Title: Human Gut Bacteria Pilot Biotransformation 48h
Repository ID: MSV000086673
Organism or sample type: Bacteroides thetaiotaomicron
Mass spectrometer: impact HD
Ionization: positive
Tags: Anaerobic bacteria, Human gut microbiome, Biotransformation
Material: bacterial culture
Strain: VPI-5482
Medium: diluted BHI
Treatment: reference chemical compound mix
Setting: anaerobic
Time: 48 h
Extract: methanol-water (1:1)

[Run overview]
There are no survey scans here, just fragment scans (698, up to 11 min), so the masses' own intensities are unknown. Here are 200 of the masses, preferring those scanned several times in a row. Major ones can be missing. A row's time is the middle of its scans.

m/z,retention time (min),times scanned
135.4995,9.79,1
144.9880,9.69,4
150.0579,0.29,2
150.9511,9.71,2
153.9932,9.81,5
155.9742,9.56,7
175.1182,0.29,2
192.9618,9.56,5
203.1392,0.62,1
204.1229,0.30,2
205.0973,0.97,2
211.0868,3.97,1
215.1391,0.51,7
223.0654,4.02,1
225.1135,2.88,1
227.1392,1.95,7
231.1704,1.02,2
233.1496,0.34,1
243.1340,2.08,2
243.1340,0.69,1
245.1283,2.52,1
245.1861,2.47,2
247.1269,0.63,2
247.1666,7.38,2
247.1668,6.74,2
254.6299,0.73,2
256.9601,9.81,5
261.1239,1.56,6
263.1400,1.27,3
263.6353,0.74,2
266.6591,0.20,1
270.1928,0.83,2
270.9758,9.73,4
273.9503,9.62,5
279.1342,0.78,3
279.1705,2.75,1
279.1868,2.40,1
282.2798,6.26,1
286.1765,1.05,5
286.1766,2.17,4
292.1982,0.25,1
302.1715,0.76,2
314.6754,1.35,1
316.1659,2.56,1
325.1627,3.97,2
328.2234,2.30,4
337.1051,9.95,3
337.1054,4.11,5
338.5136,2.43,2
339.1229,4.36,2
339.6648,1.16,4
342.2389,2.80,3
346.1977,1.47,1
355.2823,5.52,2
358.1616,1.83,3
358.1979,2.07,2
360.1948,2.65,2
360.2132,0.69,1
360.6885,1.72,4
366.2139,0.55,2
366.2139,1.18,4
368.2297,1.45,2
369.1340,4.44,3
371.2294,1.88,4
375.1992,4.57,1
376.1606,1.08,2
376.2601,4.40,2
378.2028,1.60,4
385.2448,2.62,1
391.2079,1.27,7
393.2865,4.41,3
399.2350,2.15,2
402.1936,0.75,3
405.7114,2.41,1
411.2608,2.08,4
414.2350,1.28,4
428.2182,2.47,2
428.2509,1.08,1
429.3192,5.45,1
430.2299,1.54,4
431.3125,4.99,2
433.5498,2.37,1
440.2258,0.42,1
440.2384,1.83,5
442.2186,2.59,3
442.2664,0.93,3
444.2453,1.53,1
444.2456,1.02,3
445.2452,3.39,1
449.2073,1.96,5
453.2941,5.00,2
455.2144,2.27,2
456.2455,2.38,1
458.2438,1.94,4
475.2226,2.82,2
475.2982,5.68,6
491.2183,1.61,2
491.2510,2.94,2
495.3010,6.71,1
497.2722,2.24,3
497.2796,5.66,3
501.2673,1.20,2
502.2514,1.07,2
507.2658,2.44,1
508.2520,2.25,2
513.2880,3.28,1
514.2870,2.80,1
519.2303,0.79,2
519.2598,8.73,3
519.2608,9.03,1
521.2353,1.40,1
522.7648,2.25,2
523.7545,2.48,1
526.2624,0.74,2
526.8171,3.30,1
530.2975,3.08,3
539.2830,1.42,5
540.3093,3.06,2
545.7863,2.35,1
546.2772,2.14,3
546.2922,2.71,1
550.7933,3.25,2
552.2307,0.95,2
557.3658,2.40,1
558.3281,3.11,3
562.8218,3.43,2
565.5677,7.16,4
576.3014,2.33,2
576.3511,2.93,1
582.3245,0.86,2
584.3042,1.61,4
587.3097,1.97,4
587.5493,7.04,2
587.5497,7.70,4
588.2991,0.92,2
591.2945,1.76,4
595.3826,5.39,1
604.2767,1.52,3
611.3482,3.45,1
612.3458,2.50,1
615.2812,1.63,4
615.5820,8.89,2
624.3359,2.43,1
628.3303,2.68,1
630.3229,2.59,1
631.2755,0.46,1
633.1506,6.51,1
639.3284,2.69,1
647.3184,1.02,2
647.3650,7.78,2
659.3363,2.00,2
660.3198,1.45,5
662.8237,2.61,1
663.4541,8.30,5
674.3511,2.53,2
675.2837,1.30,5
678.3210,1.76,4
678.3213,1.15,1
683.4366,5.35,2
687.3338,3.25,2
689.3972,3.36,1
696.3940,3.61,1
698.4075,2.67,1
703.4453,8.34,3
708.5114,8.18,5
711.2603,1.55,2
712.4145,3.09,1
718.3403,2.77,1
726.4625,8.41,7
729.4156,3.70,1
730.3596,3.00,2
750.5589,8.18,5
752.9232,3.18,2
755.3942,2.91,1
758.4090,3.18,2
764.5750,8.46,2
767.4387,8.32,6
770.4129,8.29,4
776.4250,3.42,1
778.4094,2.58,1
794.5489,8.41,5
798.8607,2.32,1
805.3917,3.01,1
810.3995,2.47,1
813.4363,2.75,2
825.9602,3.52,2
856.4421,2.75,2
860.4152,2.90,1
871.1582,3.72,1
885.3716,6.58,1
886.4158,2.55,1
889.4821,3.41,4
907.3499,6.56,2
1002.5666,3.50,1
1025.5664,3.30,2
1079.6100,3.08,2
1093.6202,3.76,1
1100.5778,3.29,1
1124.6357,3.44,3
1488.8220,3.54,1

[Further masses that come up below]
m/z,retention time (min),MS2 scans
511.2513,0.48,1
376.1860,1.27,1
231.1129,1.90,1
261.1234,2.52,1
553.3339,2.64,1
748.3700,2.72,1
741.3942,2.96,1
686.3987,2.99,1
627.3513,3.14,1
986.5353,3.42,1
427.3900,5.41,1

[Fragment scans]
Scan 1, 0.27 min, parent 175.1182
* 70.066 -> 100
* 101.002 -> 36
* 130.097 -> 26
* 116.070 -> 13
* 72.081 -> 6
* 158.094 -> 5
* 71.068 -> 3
[M+H]+ of C6H14N4O2, probably Arginine, NC(N)=NCCCC(N)C(=O)O. Likely class: Carboxylic acids and derivatives.
Ranked candidates for C6H14N4O2 [M+H]+: Arginine, NC(N)=NCCCC(N)C(=O)O: 0.83; not listed: 0.17
Fragment ions: 70.066 C4H8N+; 72.081 C4H10N+; 116.070 C5H10NO2+; 130.097 C5H12N3O+

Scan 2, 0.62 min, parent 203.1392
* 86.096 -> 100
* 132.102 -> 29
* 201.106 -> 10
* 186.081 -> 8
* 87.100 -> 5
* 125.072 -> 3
[M+H]+ of C9H18N2O3; a weak lead is Ala-Leu, CC(C)CC(NC(=O)C(C)N)C(=O)O or something close to it. Likely class: Carboxylic acids and derivatives.
Fragment ions: 86.096 C5H12N+; 132.102 C6H14NO2+

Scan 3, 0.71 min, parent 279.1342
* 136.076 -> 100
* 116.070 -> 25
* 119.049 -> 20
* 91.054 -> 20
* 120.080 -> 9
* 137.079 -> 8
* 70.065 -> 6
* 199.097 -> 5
C14H18N2O4, [M+H]+: tyrosyl-proline or an isomer (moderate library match). NC(Cc1ccc(O)cc1)C(=O)N1CCCC1C(=O)O. Belongs to Organic acids and derivatives > Carboxylic acids and derivatives.
Fragment ions: 70.065 C4H8N+; 91.054 C7H7+; 116.070 C5H10NO2+; 119.049 C8H7O+; 136.076 C8H10NO+

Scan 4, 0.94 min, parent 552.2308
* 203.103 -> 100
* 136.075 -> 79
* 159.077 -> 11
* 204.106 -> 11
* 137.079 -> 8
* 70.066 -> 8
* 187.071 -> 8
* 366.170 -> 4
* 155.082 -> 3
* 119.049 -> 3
[M+H]+ of C24H33N5O10; a weak lead is CC(NC(=O)C(N)CC(=O)O)C(=O)NC(Cc1ccc(O)cc1)C(=O)N1CCCC1C(=O)NC(CO)C(=O)O or something close to it. Likely class: Polypeptides.
Ranked candidates for C24H33N5O10 [M+H]+: CC(NC(=O)C(N)CC(=O)O)C(=O)NC(Cc1ccc(O)cc1)C(=O)N1CCCC1C(=O)NC(CO)C(=O)O: 0.24; NCC(=O)NC(CCC(=O)O)C(=O)NC(Cc1ccc(O)cc1)C(=O)N1CCCC1C(=O)NC(CO)C(=O)O (in silico): 0.03; not listed: 0.73
Fragment ions: 70.066 C4H8N+; 136.075 C8H10NO+; 159.077 C6H11N2O3+; 187.071 C7H11N2O4+; 203.103 C8H15N2O4+

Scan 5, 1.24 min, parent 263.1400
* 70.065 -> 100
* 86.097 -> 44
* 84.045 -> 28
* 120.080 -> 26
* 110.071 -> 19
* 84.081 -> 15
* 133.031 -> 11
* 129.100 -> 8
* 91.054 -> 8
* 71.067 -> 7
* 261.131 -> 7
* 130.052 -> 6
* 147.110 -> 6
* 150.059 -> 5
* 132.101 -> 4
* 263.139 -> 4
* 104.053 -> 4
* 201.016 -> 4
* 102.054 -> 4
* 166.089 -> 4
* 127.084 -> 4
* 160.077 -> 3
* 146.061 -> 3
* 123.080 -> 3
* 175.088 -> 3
[M+H]+ of C14H18N2O3; probably Prolylyphenylalanine, O=C(O)C(Cc1ccccc1)NC(=O)C1CCCN1 or a near isomer. Likely class: Carboxylic acids and derivatives. A better scan would help confirm this.
Fragment ions: 70.065 C4H8N+; 84.045 C4H6NO+; 84.081 C5H10N+; 86.097 C5H12N+; 91.054 C7H7+; 132.101 C6H14NO2+

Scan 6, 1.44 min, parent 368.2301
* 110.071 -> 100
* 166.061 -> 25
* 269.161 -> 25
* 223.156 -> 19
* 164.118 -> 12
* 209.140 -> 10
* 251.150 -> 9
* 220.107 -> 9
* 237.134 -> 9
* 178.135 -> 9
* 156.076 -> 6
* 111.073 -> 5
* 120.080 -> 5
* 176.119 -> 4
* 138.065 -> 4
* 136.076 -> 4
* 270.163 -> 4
[M+H]+ of C17H29N5O4; a weak lead is CC(C)CC(NC(=O)C(Cc1cnc[nH]1)NC(=O)C(N)C(C)C)C(=O)O or something close to it.
Ranked candidates for C17H29N5O4 [M+H]+: CCC(C)C(NC(=O)C(Cc1cnc[nH]1)NC(=O)C(N)C(C)C)C(=O)O: 0.12; CC(C)CC(NC(=O)C(Cc1cnc[nH]1)NC(=O)C(N)C(C)C)C(=O)O: 0.12; not listed: 0.76
Fragment ions: 110.071 C5H8N3+; 120.080 C8H10N+; 136.076 C8H10NO+; 138.065 C6H8N3O+; 156.076 C6H10N3O2+; 164.118 C9H14N3+; 166.061 C7H8N3O2+; 176.119 C10H14N3+; 209.140 C10H17N4O+; 220.107 C11H14N3O2+; 223.156 C11H19N4O+; 237.134 C11H17N4O2+; 251.150 C12H19N4O2+; 269.161 C12H21N4O3+

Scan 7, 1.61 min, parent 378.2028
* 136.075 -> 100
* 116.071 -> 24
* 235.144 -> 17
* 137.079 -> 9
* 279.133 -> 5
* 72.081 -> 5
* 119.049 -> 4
[M+H]+ of C19H27N3O5; probably Tyr-Val-Pro, CC(C)C(NC(=O)C(N)Cc1ccc(O)cc1)C(=O)N1CCCC1C(=O)O or a near isomer. Likely class: Carboxylic acids and derivatives.
Fragment ions: 72.081 C4H10N+; 116.071 C5H10NO2+; 136.075 C8H10NO+; 235.144 C13H19N2O2+; 279.133 C14H19N2O4+

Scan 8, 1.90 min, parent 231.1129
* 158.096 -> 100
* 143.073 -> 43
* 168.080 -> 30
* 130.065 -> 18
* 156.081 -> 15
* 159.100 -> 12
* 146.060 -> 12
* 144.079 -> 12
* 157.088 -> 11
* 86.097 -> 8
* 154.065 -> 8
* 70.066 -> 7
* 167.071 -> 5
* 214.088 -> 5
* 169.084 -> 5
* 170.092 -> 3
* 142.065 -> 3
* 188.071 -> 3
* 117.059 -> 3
Putatively Tetrahydroharman-3-carboxylic acid (C13H14N2O2, [M+H]+): CC1NC(C(=O)O)Cc2c1[nH]c1ccccc21. (Harmala alkaloids).
Fragment ions: 130.065 C9H8N+ indolylmethyl (quinolinium); 142.065 C10H8N+; 143.073 C10H9N+•; 146.060 C9H8NO+; 154.065 C11H8N+; 156.081 C11H10N+; 157.088 C11H11N+•; 158.096 C11H12N+; 168.080 C12H10N+; 188.071 C11H10NO2+

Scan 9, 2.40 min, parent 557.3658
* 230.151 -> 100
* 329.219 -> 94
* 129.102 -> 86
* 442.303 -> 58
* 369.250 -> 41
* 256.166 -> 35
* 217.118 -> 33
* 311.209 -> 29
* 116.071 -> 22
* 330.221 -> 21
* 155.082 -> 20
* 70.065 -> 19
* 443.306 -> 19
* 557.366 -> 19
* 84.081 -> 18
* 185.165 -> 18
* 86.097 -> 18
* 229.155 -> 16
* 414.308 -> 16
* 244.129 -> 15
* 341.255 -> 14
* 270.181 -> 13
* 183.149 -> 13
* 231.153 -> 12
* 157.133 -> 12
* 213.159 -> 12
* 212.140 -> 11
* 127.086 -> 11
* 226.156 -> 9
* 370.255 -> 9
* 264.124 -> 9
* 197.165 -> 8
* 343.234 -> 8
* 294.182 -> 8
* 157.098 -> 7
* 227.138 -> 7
[M+H]+ of C26H48N6O7; a weak lead is CCC(C)C(NC(=O)C(NC(=O)C(CCCCN)NC(=O)C(N)C(C)O)C(C)C)C(=O)N1CCCC1C(=O)O or something close to it.
Ranked candidates for C26H48N6O7 [M+H]+: CCC(C)C(NC(=O)C(NC(=O)C(CCCCN)NC(=O)C(N)C(C)O)C(C)C)C(=O)N1CCCC1C(=O)O: 0.37; not listed: 0.63
Fragment ions: 70.065 C4H8N+; 84.081 C5H10N+; 86.097 C5H12N+; 116.071 C5H10NO2+; 127.086 C6H11N2O+; 129.102 C6H13N2O+; 155.082 C7H11N2O2+; 157.098 C7H13N2O2+; 157.133 C8H17N2O+; 183.149 C10H19N2O+; 185.165 C10H21N2O+; 197.165 C11H21N2O+; 212.140 C10H18N3O2+; 213.159 C11H21N2O2+; 217.118 C9H17N2O4+; 227.138 C11H19N2O3+; 229.155 C11H21N2O3+; 230.151 C10H20N3O3+; 244.129 C10H18N3O4+; 256.166 C12H22N3O3+; 270.181 C13H24N3O3+; 311.209 C15H27N4O3+; 329.219 C15H29N4O4+; 341.255 C17H33N4O3+; 343.234 C16H31N4O4+; 369.250 C18H33N4O4+; 414.308 C20H40N5O4+; 442.303 C21H40N5O5+; 557.366 precursor

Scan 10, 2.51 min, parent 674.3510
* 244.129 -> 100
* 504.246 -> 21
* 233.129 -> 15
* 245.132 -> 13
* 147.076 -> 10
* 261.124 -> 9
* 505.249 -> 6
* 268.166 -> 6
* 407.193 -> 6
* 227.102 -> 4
[M+H]+ of C32H47N7O9; a weak lead is CC(N)C(=O)NC(C(=O)N1CCCC1C(=O)NC(Cc1ccc(O)cc1)C(=O)N1CCCC1C(=O)NC(CCC(N)=O)C(=O)O)C(C)C or something close to it.
Fragment ions: 147.076 C5H11N2O3+; 233.129 C13H17N2O2+; 261.124 C14H17N2O3+; 268.166 C13H22N3O3+; 407.193 C19H27N4O6+; 504.246 C24H34N5O7+

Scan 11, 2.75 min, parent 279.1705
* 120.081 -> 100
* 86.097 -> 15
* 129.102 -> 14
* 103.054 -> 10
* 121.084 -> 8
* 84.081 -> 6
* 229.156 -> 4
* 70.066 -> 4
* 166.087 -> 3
[M+H]+ of C15H22N2O3; a weak lead is H-Leu-Phe-OH, CC(C)CC(N)C(=O)NC(Cc1ccccc1)C(=O)O or something close to it.
Ranked candidates for C15H22N2O3 [M+H]+: H-Leu-Phe-OH, CC(C)CC(N)C(=O)NC(Cc1ccccc1)C(=O)O: 0.31; Phenylalanylisoleucine, CCC(C)C(NC(=O)C(N)Cc1ccccc1)C(=O)O: 0.11; H-Ile-Phe, CCC(C)C(N)C(=O)NC(Cc1ccccc1)C(=O)O: 0.08; H-Phe-Leu-OH, CC(C)CC(NC(=O)C(N)Cc1ccccc1)C(=O)O: 0.03; not listed: 0.47
Fragment ions: 84.081 C5H10N+; 86.097 C5H12N+; 103.054 C8H7+; 120.081 C8H10N+; 129.102 C6H13N2O+; 229.156 C11H21N2O3+

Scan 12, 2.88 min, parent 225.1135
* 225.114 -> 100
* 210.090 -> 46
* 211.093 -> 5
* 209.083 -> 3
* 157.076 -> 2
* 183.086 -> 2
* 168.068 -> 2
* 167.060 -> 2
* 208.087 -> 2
[M+H]+, C13H12N4, c1c(-c2ccccc2)cnc2nc(N)n(C)c12, PHIP [level 2]. Compound class: Organoheterocyclic compounds / Imidazopyridines.
Fragment ions: 157.076 C10H9N2+; 167.060 C11H7N2+; 208.087 C13H10N3+; 209.083 C12H9N4+; 210.090 C12H10N4+•; 225.114 precursor

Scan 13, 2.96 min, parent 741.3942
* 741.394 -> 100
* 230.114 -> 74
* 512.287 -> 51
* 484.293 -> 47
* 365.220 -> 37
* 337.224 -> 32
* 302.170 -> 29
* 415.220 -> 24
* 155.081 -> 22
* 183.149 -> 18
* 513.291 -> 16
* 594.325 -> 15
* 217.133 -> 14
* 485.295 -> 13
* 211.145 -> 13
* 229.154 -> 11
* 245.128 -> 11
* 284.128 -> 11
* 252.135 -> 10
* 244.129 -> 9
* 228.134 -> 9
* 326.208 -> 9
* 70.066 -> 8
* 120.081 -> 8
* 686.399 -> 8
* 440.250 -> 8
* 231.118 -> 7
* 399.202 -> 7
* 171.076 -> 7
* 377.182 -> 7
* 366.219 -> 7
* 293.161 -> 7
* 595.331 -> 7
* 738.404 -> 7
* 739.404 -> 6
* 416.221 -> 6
[M+H]+ of C36H52N8O9; a weak lead is CCC(C)C(NC(=O)C1CCCN1C(=O)CNC(=O)C1CCCN1C(=O)C(N)Cc1ccccc1)C(=O)N1CCCC1C(=O)NC(CC(N)=O)C(=O)O or something close to it.
Fragment ions: 70.066 C4H8N+; 120.081 C8H10N+; 155.081 C7H11N2O2+; 171.076 C7H11N2O3+; 183.149 C10H19N2O+; 211.145 C11H19N2O2+; 217.133 C13H17N2O+; 228.134 C10H18N3O3+; 229.154 C11H21N2O3+; 244.129 C10H18N3O4+; 245.128 C14H17N2O2+; 252.135 C12H18N3O3+; 284.128 C17H18NO3+; 337.224 C17H29N4O3+; 440.250 C20H34N5O6+; 484.293 C26H38N5O4+; 594.325 C27H44N7O8+; 741.394 precursor

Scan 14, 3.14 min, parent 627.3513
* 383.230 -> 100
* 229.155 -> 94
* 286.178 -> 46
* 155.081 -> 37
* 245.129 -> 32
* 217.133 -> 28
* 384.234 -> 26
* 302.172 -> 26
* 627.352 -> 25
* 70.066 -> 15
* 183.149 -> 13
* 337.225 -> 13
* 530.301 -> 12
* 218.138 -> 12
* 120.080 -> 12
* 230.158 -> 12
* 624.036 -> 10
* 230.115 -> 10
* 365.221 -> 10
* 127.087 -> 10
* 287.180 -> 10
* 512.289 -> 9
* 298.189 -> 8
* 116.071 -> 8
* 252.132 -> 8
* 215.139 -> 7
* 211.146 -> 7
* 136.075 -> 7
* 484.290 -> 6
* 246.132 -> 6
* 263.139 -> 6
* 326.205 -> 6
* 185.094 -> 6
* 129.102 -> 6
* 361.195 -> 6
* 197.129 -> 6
[M+H]+ of C32H46N6O7; a weak lead is Isoleucine, L-prolyl-phenylalanyl-prolylglycyl-prolyl-, CCC(C)C(NC(=O)C1CCCN1C(=O)CNC(=O)C1CCCN1C(=O)C(Cc1ccccc1)NC(=O)C1CCCN1)C(=O)O or something close to it. Likely class: Polypeptides.
Fragment ions: 70.066 C4H8N+; 116.071 C5H10NO2+; 120.080 C8H10N+; 127.087 C6H11N2O+; 129.102 C6H13N2O+; 136.075 C8H10NO+; 155.081 C7H11N2O2+; 183.149 C10H19N2O+; 197.129 C10H17N2O2+; 215.139 C10H19N2O3+; 217.133 C13H17N2O+; 229.155 C11H21N2O3+; 245.129 C14H17N2O2+; 263.139 C14H19N2O3+; 302.172 C13H24N3O5+; 383.230 C18H31N4O5+; 484.290 C26H38N5O4+; 530.301 C30H38N6O3+•; 627.352 precursor

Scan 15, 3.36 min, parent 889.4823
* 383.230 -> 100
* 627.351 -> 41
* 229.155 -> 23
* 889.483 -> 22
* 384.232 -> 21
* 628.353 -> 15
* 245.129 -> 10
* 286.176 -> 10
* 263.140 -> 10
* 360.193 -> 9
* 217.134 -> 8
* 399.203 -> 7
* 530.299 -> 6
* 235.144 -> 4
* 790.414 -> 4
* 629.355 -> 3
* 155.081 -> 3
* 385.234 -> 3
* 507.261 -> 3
[M+H]+ of C46H64N8O10; a weak lead is CCC(C)C(NC(=O)C1CCCN1C(=O)CNC(=O)C1CCCN1C(=O)C(Cc1ccccc1)NC(=O)C1CCCN1C(=O)C(Cc1ccc(O)cc1)NC(=O)C(N)C(C)C)C(=O)O or something close to it. Likely class: Carboxylic acids and derivatives.
Ranked candidates for C46H64N8O10 [M+H]+: CCC(C)C(NC(=O)C1CCCN1C(=O)CNC(=O)C1CCCN1C(=O)C(Cc1ccccc1)NC(=O)C1CCCN1C(=O)C(Cc1ccc(O)cc1)NC(=O)C(N)C(C)C)C(=O)O: 0.38; not listed: 0.62
Fragment ions: 217.134 C13H17N2O+; 229.155 C11H21N2O3+; 235.144 C13H19N2O2+; 245.129 C14H17N2O2+; 263.140 C14H19N2O3+; 889.483 precursor

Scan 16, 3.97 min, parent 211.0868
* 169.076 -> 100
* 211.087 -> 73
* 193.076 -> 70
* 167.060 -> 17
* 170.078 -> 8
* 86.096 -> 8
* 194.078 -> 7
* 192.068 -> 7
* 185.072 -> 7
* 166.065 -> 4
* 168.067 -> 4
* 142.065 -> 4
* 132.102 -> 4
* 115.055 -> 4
[M+H]+ of 1-acetyl beta carboline (C13H10N2O); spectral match. CC(=O)c1nccc2c1[nH]c1ccccc12.
Fragment ions: 166.065 C12H8N+; 167.060 C11H7N2+; 169.076 C11H9N2+; 185.072 C11H9N2O+; 193.076 C13H9N2+; 211.087 precursor

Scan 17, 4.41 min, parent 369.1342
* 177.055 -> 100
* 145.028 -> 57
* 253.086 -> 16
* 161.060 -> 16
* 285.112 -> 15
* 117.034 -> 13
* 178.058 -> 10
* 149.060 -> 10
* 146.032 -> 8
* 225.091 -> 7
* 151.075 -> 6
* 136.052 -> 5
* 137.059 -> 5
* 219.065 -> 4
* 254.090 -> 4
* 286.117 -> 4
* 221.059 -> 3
Putatively curcumin (C21H20O6, [M+H]+): COc1cc(C=CC(=O)CC(=O)C=Cc2ccc(O)c(OC)c2)ccc1O The spectrum does not separate it from COc1cc(C=CC(=O)C=C(O)C=Cc2ccc(O)c(OC)c2)ccc1O.
Fragment ions: 117.034 C8H5O+; 137.059 C8H9O2+; 145.028 C9H5O2+; 149.060 C9H9O2+; 151.075 C9H11O2+; 161.060 C10H9O2+; 177.055 C10H9O3+; 219.065 C12H11O4+; 221.059 C15H9O2+; 225.091 C15H13O2+; 253.086 C16H13O3+; 285.112 C17H17O4+

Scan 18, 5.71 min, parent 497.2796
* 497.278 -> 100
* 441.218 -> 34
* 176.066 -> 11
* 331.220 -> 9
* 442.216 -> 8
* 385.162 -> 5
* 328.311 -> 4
[M+H]+ of C24H40N4O5S; best candidate, uncertain: Cc1c(C)c(S(=O)(=O)NC(N)=NCCCC(N)C(=O)OC(C)(C)C)c(C)c2c1OC(C)(C)CC2. A better scan would help confirm this.
Ranked candidates for C24H40N4O5S [M+H]+: Cc1c(C)c(S(=O)(=O)NC(N)=NCCCC(N)C(=O)OC(C)(C)C)c(C)c2c1OC(C)(C)CC2: 0.62; not listed: 0.38
Fragment ions: 176.066 C5H10N3O4+; 331.220 C20H31N2S+; 441.218 C20H33N4O5S+; 497.278 precursor

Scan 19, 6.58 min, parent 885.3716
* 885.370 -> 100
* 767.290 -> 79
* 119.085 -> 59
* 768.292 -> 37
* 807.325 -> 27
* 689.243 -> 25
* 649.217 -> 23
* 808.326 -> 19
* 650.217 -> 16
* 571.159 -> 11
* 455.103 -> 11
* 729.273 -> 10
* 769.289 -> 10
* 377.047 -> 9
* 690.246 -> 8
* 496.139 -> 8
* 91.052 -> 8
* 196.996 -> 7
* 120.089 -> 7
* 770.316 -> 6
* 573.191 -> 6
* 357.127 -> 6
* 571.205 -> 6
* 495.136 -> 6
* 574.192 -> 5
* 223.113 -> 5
[M+H]+ of C53H58O8P2; best candidate, uncertain: CC(C)(c1ccccc1)c1ccc(OP2(=O)OCC3(CO2)COP(=O)(Oc2ccc(C(C)(C)c4ccccc4)cc2C(C)(C)c2ccccc2)OC3)c(C(C)(C)c2ccccc2)c1.
Ranked candidates for C53H58O8P2 [M+H]+: CC(C)(c1ccccc1)c1ccc(OP2(=O)OCC3(CO2)COP(=O)(Oc2ccc(C(C)(C)c4ccccc4)cc2C(C)(C)c2ccccc2)OC3)c(C(C)(C)c2ccccc2)c1: 0.54; not listed: 0.46
Fragment ions: 119.085 C9H11+; 223.113 C16H15O+; 357.127 C27H17O+; 377.047 C21H15O3P2+; 495.136 C30H24O5P+; 571.159 C36H29O3P2+; 571.205 C37H32O4P+; 650.217 C35H40O8P2+•; 729.273 C41H47O8P2+; 808.326 C47H54O8P2+•; 885.370 precursor

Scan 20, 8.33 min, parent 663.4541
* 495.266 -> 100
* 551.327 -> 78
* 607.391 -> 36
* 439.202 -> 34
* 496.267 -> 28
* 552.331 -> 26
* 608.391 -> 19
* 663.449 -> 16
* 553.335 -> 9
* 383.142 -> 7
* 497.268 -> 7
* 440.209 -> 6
Tris(2,4-di-tert-butylphenyl)phosphate, C42H63O4P, [M+H]+, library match (level 2). SMILES CC(C)(C)c1ccc(OP(=O)(Oc2ccc(C(C)(C)C)cc2C(C)(C)C)Oc2ccc(C(C)(C)C)cc2C(C)(C)C)c(C(C)(C)C)c1. (Organic phosphoric acids and derivatives).
Fragment ions: 383.142 C22H24O4P+; 439.202 C26H32O4P+; 495.266 C30H40O4P+; 551.327 C34H48O4P+; 607.391 C38H56O4P+; 663.449 precursor

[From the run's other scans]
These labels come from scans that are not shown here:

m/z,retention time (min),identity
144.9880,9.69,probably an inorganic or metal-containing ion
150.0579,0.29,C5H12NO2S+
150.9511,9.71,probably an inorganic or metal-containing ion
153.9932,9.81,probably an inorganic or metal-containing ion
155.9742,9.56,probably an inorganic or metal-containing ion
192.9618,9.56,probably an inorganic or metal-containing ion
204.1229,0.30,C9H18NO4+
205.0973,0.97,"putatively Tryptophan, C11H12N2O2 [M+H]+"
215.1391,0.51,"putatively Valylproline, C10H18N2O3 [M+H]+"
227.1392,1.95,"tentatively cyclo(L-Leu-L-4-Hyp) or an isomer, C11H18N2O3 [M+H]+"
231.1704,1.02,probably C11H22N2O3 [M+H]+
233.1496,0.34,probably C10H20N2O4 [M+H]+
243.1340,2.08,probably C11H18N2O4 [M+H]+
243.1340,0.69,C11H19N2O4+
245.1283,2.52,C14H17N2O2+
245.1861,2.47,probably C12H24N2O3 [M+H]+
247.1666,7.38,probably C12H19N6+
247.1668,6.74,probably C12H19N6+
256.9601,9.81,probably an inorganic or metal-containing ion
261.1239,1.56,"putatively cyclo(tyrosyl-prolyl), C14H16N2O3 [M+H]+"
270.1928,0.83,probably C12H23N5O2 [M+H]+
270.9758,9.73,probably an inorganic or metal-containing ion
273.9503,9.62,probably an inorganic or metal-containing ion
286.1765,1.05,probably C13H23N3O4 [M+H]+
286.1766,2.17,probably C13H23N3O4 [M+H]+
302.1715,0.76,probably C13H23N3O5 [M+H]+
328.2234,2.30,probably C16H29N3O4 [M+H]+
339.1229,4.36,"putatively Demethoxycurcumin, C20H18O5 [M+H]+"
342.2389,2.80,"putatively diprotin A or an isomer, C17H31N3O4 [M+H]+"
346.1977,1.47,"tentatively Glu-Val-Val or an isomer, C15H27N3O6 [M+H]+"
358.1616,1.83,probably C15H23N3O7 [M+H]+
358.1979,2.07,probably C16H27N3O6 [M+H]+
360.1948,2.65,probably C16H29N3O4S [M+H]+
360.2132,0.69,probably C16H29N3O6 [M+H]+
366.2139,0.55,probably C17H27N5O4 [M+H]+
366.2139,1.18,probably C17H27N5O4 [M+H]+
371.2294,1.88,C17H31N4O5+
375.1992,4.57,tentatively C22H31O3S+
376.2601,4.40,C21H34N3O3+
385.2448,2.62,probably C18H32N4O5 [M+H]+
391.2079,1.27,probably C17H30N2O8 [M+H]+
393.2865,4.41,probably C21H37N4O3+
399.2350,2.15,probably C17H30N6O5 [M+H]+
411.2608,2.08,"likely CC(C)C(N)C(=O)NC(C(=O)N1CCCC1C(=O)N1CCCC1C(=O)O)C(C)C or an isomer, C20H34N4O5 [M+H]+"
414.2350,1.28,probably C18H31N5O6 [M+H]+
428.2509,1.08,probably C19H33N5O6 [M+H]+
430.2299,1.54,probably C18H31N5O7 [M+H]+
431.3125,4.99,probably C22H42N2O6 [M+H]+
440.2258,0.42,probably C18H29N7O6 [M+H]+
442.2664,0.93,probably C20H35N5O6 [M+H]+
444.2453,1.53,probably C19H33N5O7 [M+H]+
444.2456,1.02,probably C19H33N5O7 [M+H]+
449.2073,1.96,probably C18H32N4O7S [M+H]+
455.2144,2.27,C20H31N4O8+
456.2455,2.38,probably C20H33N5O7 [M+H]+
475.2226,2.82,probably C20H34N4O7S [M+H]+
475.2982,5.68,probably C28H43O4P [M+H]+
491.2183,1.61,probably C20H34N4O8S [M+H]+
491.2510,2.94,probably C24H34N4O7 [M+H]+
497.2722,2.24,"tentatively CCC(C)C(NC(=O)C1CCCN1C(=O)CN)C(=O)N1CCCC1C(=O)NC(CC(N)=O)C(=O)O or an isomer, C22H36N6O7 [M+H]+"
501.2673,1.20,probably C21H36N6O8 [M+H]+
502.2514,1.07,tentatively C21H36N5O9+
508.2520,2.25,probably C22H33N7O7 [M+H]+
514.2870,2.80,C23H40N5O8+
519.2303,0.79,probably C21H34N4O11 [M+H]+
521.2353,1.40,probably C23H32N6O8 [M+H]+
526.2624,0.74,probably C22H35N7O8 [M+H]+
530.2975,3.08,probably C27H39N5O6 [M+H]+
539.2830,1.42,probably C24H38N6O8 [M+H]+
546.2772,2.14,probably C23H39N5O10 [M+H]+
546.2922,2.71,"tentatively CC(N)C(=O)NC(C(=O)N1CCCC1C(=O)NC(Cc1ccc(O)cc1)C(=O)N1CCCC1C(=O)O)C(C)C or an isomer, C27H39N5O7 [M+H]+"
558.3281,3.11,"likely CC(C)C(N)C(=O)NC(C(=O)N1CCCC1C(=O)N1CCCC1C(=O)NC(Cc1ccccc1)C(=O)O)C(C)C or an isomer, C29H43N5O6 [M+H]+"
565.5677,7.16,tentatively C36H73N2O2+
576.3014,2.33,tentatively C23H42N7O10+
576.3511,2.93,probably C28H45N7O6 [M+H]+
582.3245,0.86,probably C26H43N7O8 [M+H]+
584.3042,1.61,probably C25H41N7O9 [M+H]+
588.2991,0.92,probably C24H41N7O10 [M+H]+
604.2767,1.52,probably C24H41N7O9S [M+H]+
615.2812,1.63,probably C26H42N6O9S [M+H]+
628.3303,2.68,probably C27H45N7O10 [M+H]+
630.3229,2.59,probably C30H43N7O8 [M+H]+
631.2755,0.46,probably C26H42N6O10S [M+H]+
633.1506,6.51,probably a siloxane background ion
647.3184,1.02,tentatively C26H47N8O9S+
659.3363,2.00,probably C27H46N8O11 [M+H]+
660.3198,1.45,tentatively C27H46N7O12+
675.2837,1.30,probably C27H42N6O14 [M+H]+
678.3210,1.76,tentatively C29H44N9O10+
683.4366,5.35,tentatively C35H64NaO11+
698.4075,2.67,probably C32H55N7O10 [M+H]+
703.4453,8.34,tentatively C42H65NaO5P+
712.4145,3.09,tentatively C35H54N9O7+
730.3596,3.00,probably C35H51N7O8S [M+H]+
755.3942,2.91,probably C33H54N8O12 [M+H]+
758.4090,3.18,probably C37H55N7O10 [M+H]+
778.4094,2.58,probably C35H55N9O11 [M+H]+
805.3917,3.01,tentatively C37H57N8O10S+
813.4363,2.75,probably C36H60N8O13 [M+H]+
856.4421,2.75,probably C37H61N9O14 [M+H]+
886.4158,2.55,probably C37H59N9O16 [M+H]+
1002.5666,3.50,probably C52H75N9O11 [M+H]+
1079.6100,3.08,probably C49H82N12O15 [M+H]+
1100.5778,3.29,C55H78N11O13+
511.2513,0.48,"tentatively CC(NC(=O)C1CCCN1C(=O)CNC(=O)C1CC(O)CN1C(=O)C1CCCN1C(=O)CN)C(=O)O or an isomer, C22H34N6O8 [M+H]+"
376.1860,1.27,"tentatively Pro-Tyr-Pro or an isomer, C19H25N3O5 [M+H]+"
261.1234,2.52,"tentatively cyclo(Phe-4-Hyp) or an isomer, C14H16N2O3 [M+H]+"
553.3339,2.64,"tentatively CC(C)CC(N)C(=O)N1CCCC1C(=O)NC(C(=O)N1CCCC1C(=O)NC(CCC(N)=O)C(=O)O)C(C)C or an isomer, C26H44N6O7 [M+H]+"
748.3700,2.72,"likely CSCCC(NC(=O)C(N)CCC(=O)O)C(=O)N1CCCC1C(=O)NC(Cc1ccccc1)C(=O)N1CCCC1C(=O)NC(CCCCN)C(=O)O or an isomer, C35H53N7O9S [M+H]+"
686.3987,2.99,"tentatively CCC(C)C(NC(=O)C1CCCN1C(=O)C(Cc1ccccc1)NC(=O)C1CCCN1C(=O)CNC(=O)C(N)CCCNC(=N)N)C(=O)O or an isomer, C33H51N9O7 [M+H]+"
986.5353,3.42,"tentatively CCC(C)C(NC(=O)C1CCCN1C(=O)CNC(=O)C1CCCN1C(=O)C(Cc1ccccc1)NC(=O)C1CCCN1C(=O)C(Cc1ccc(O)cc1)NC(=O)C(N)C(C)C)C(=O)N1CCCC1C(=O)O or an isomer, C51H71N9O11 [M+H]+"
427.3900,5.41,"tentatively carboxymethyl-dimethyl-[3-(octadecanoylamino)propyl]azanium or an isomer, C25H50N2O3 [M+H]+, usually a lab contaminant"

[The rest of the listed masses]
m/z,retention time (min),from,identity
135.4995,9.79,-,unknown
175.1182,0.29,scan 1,"likely Arginine, C6H14N4O2 [M+H]+"
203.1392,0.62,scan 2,"tentatively Ala-Leu or an isomer, C9H18N2O3 [M+H]+"
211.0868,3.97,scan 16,"putatively 1-acetyl beta carboline, C13H10N2O [M+H]+"
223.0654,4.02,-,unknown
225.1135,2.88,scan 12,"putatively PHIP, C13H12N4 [M+H]+"
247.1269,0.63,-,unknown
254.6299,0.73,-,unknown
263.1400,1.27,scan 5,"likely Prolylyphenylalanine or an isomer, C14H18N2O3 [M+H]+"
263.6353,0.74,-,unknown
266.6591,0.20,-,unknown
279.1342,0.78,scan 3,"tentatively tyrosyl-proline or an isomer, C14H18N2O4 [M+H]+"
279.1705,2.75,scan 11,"tentatively H-Leu-Phe-OH or an isomer, C15H22N2O3 [M+H]+"
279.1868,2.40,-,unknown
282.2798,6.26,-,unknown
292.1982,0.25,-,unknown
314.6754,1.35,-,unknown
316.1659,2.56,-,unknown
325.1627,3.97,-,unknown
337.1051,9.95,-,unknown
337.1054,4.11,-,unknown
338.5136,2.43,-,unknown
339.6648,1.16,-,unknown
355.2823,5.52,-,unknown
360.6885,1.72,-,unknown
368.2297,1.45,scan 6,"tentatively CC(C)CC(NC(=O)C(Cc1cnc[nH]1)NC(=O)C(N)C(C)C)C(=O)O or an isomer, C17H29N5O4 [M+H]+"
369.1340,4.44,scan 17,"putatively curcumin or an isomer, C21H20O6 [M+H]+"
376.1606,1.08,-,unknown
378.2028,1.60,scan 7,"likely Tyr-Val-Pro or an isomer, C19H27N3O5 [M+H]+"
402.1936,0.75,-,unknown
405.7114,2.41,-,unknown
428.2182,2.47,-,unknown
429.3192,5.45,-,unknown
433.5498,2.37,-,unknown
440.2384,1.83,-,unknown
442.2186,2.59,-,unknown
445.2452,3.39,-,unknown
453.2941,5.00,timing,probably [M+Na]+ of the molecule that gives 431.3125 (C22H42N2O6)
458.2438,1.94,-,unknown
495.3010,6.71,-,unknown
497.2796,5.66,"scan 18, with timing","tentatively Cc1c(C)c(S(=O)(=O)NC(N)=NCCCC(N)C(=O)OC(C)(C)C)c(C)c2c1OC(C)(C)CC2, C24H40N4O5S [M+H]+, though it may just be [M+Na]+ of the molecule that gives 475.2982 (C28H43O4P)"
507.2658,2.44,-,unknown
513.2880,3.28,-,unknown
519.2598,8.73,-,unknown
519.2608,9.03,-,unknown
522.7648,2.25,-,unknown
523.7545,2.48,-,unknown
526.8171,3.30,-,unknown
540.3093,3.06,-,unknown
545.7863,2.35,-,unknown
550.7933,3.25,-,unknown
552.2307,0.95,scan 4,"tentatively CC(NC(=O)C(N)CC(=O)O)C(=O)NC(Cc1ccc(O)cc1)C(=O)N1CCCC1C(=O)NC(CO)C(=O)O or an isomer, C24H33N5O10 [M+H]+"
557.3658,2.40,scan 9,"tentatively CCC(C)C(NC(=O)C(NC(=O)C(CCCCN)NC(=O)C(N)C(C)O)C(C)C)C(=O)N1CCCC1C(=O)O or an isomer, C26H48N6O7 [M+H]+"
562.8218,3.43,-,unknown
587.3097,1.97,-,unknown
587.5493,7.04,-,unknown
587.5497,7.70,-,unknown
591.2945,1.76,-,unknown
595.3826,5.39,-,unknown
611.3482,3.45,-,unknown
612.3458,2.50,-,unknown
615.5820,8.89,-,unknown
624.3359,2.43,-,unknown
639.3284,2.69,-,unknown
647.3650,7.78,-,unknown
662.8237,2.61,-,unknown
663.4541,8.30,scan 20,"putatively Tris(2,4-di-tert-butylphenyl)phosphate, C42H63O4P [M+H]+, usually a lab contaminant"
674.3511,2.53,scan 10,"tentatively CC(N)C(=O)NC(C(=O)N1CCCC1C(=O)NC(Cc1ccc(O)cc1)C(=O)N1CCCC1C(=O)NC(CCC(N)=O)C(=O)O)C(C)C or an isomer, C32H47N7O9 [M+H]+"
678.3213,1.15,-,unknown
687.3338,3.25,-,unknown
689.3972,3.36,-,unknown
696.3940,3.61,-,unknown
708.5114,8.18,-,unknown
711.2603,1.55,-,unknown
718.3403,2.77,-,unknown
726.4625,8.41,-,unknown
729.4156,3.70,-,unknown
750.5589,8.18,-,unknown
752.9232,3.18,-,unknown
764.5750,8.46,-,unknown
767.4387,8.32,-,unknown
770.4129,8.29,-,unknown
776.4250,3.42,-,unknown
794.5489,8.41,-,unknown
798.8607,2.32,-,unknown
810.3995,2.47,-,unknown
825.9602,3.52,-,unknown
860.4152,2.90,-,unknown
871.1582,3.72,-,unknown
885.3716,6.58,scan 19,"tentatively CC(C)(c1ccccc1)c1ccc(OP2(=O)OCC3(CO2)COP(=O)(Oc2ccc(C(C)(C)c4ccccc4)cc2C(C)(C)c2ccccc2)OC3)c(C(C)(C)c2ccccc2)c1, C53H58O8P2 [M+H]+, usually a lab contaminant"
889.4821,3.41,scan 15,"tentatively CCC(C)C(NC(=O)C1CCCN1C(=O)CNC(=O)C1CCCN1C(=O)C(Cc1ccccc1)NC(=O)C1CCCN1C(=O)C(Cc1ccc(O)cc1)NC(=O)C(N)C(C)C)C(=O)O or an isomer, C46H64N8O10 [M+H]+"
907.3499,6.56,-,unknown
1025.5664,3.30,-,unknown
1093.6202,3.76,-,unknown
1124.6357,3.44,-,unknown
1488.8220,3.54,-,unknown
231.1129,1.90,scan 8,"putatively Tetrahydroharman-3-carboxylic acid, C13H14N2O2 [M+H]+"
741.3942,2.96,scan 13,"tentatively CCC(C)C(NC(=O)C1CCCN1C(=O)CNC(=O)C1CCCN1C(=O)C(N)Cc1ccccc1)C(=O)N1CCCC1C(=O)NC(CC(N)=O)C(=O)O or an isomer, C36H52N8O9 [M+H]+"
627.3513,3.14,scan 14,"tentatively Isoleucine, L-prolyl-phenylalanyl-prolylglycyl-prolyl- or an isomer, C32H46N6O7 [M+H]+"

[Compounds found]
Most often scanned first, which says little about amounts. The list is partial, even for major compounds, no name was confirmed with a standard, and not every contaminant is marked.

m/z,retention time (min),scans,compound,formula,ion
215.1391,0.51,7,putatively Valylproline,C10H18N2O3,[M+H]+
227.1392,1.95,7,tentatively cyclo(L-Leu-L-4-Hyp) or an isomer,C11H18N2O3,[M+H]+
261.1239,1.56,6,putatively cyclo(tyrosyl-prolyl),C14H16N2O3,[M+H]+
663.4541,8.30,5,"putatively Tris(2,4-di-tert-butylphenyl)phosphate, usually a lab contaminant",C42H63O4P,[M+H]+
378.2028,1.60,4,likely Tyr-Val-Pro or an isomer,C19H27N3O5,[M+H]+
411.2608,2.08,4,likely CC(C)C(N)C(=O)NC(C(=O)N1CCCC1C(=O)N1CCCC1C(=O)O)C(C)C or an isomer,C20H34N4O5,[M+H]+
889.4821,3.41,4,tentatively CCC(C)C(NC(=O)C1CCCN1C(=O)CNC(=O)C1CCCN1C(=O)C(Cc1ccccc1)NC(=O)C1CCCN1C(=O)C(Cc1ccc(O)cc1)NC(=O)C(N)C(C)C)C(=O)O or an isomer,C46H64N8O10,[M+H]+
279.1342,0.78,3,tentatively tyrosyl-proline or an isomer,C14H18N2O4,[M+H]+
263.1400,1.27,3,likely Prolylyphenylalanine or an isomer,C14H18N2O3,[M+H]+
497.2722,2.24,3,tentatively CCC(C)C(NC(=O)C1CCCN1C(=O)CN)C(=O)N1CCCC1C(=O)NC(CC(N)=O)C(=O)O or an isomer,C22H36N6O7,[M+H]+
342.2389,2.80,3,putatively diprotin A or an isomer,C17H31N3O4,[M+H]+
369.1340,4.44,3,putatively curcumin or an isomer,C21H20O6,[M+H]+
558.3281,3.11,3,likely CC(C)C(N)C(=O)NC(C(=O)N1CCCC1C(=O)N1CCCC1C(=O)NC(Cc1ccccc1)C(=O)O)C(C)C or an isomer,C29H43N5O6,[M+H]+
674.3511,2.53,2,tentatively CC(N)C(=O)NC(C(=O)N1CCCC1C(=O)NC(Cc1ccc(O)cc1)C(=O)N1CCCC1C(=O)NC(CCC(N)=O)C(=O)O)C(C)C or an isomer,C32H47N7O9,[M+H]+
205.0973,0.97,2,putatively Tryptophan,C11H12N2O2,[M+H]+
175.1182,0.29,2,likely Arginine,C6H14N4O2,[M+H]+
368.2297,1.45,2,tentatively CC(C)CC(NC(=O)C(Cc1cnc[nH]1)NC(=O)C(N)C(C)C)C(=O)O or an isomer,C17H29N5O4,[M+H]+
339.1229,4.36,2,putatively Demethoxycurcumin,C20H18O5,[M+H]+
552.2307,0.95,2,tentatively CC(NC(=O)C(N)CC(=O)O)C(=O)NC(Cc1ccc(O)cc1)C(=O)N1CCCC1C(=O)NC(CO)C(=O)O or an isomer,C24H33N5O10,[M+H]+
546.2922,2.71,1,tentatively CC(N)C(=O)NC(C(=O)N1CCCC1C(=O)NC(Cc1ccc(O)cc1)C(=O)N1CCCC1C(=O)O)C(C)C or an isomer,C27H39N5O7,[M+H]+
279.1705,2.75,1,tentatively H-Leu-Phe-OH or an isomer,C15H22N2O3,[M+H]+
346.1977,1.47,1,tentatively Glu-Val-Val or an isomer,C15H27N3O6,[M+H]+
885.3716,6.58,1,"tentatively CC(C)(c1ccccc1)c1ccc(OP2(=O)OCC3(CO2)COP(=O)(Oc2ccc(C(C)(C)c4ccccc4)cc2C(C)(C)c2ccccc2)OC3)c(C(C)(C)c2ccccc2)c1, usually a lab contaminant",C53H58O8P2,[M+H]+
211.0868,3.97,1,putatively 1-acetyl beta carboline,C13H10N2O,[M+H]+
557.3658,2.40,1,tentatively CCC(C)C(NC(=O)C(NC(=O)C(CCCCN)NC(=O)C(N)C(C)O)C(C)C)C(=O)N1CCCC1C(=O)O or an isomer,C26H48N6O7,[M+H]+
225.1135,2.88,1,putatively PHIP,C13H12N4,[M+H]+
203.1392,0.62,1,tentatively Ala-Leu or an isomer,C9H18N2O3,[M+H]+
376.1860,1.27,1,tentatively Pro-Tyr-Pro or an isomer,C19H25N3O5,[M+H]+
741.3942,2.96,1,tentatively CCC(C)C(NC(=O)C1CCCN1C(=O)CNC(=O)C1CCCN1C(=O)C(N)Cc1ccccc1)C(=O)N1CCCC1C(=O)NC(CC(N)=O)C(=O)O or an isomer,C36H52N8O9,[M+H]+
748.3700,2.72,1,likely CSCCC(NC(=O)C(N)CCC(=O)O)C(=O)N1CCCC1C(=O)NC(Cc1ccccc1)C(=O)N1CCCC1C(=O)NC(CCCCN)C(=O)O or an isomer,C35H53N7O9S,[M+H]+
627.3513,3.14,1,"tentatively Isoleucine, L-prolyl-phenylalanyl-prolylglycyl-prolyl- or an isomer",C32H46N6O7,[M+H]+
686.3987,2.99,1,tentatively CCC(C)C(NC(=O)C1CCCN1C(=O)C(Cc1ccccc1)NC(=O)C1CCCN1C(=O)CNC(=O)C(N)CCCNC(=N)N)C(=O)O or an isomer,C33H51N9O7,[M+H]+
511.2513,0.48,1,tentatively CC(NC(=O)C1CCCN1C(=O)CNC(=O)C1CC(O)CN1C(=O)C1CCCN1C(=O)CN)C(=O)O or an isomer,C22H34N6O8,[M+H]+
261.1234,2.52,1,tentatively cyclo(Phe-4-Hyp) or an isomer,C14H16N2O3,[M+H]+
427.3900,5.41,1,"tentatively carboxymethyl-dimethyl-[3-(octadecanoylamino)propyl]azanium or an isomer, usually a lab contaminant",C25H50N2O3,[M+H]+
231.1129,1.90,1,putatively Tetrahydroharman-3-carboxylic acid,C13H14N2O2,[M+H]+
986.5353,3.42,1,tentatively CCC(C)C(NC(=O)C1CCCN1C(=O)CNC(=O)C1CCCN1C(=O)C(Cc1ccccc1)NC(=O)C1CCCN1C(=O)C(Cc1ccc(O)cc1)NC(=O)C(N)C(C)C)C(=O)N1CCCC1C(=O)O or an isomer,C51H71N9O11,[M+H]+
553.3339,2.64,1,tentatively CC(C)CC(N)C(=O)N1CCCC1C(=O)NC(C(=O)N1CCCC1C(=O)NC(CCC(N)=O)C(=O)O)C(C)C or an isomer,C26H44N6O7,[M+H]+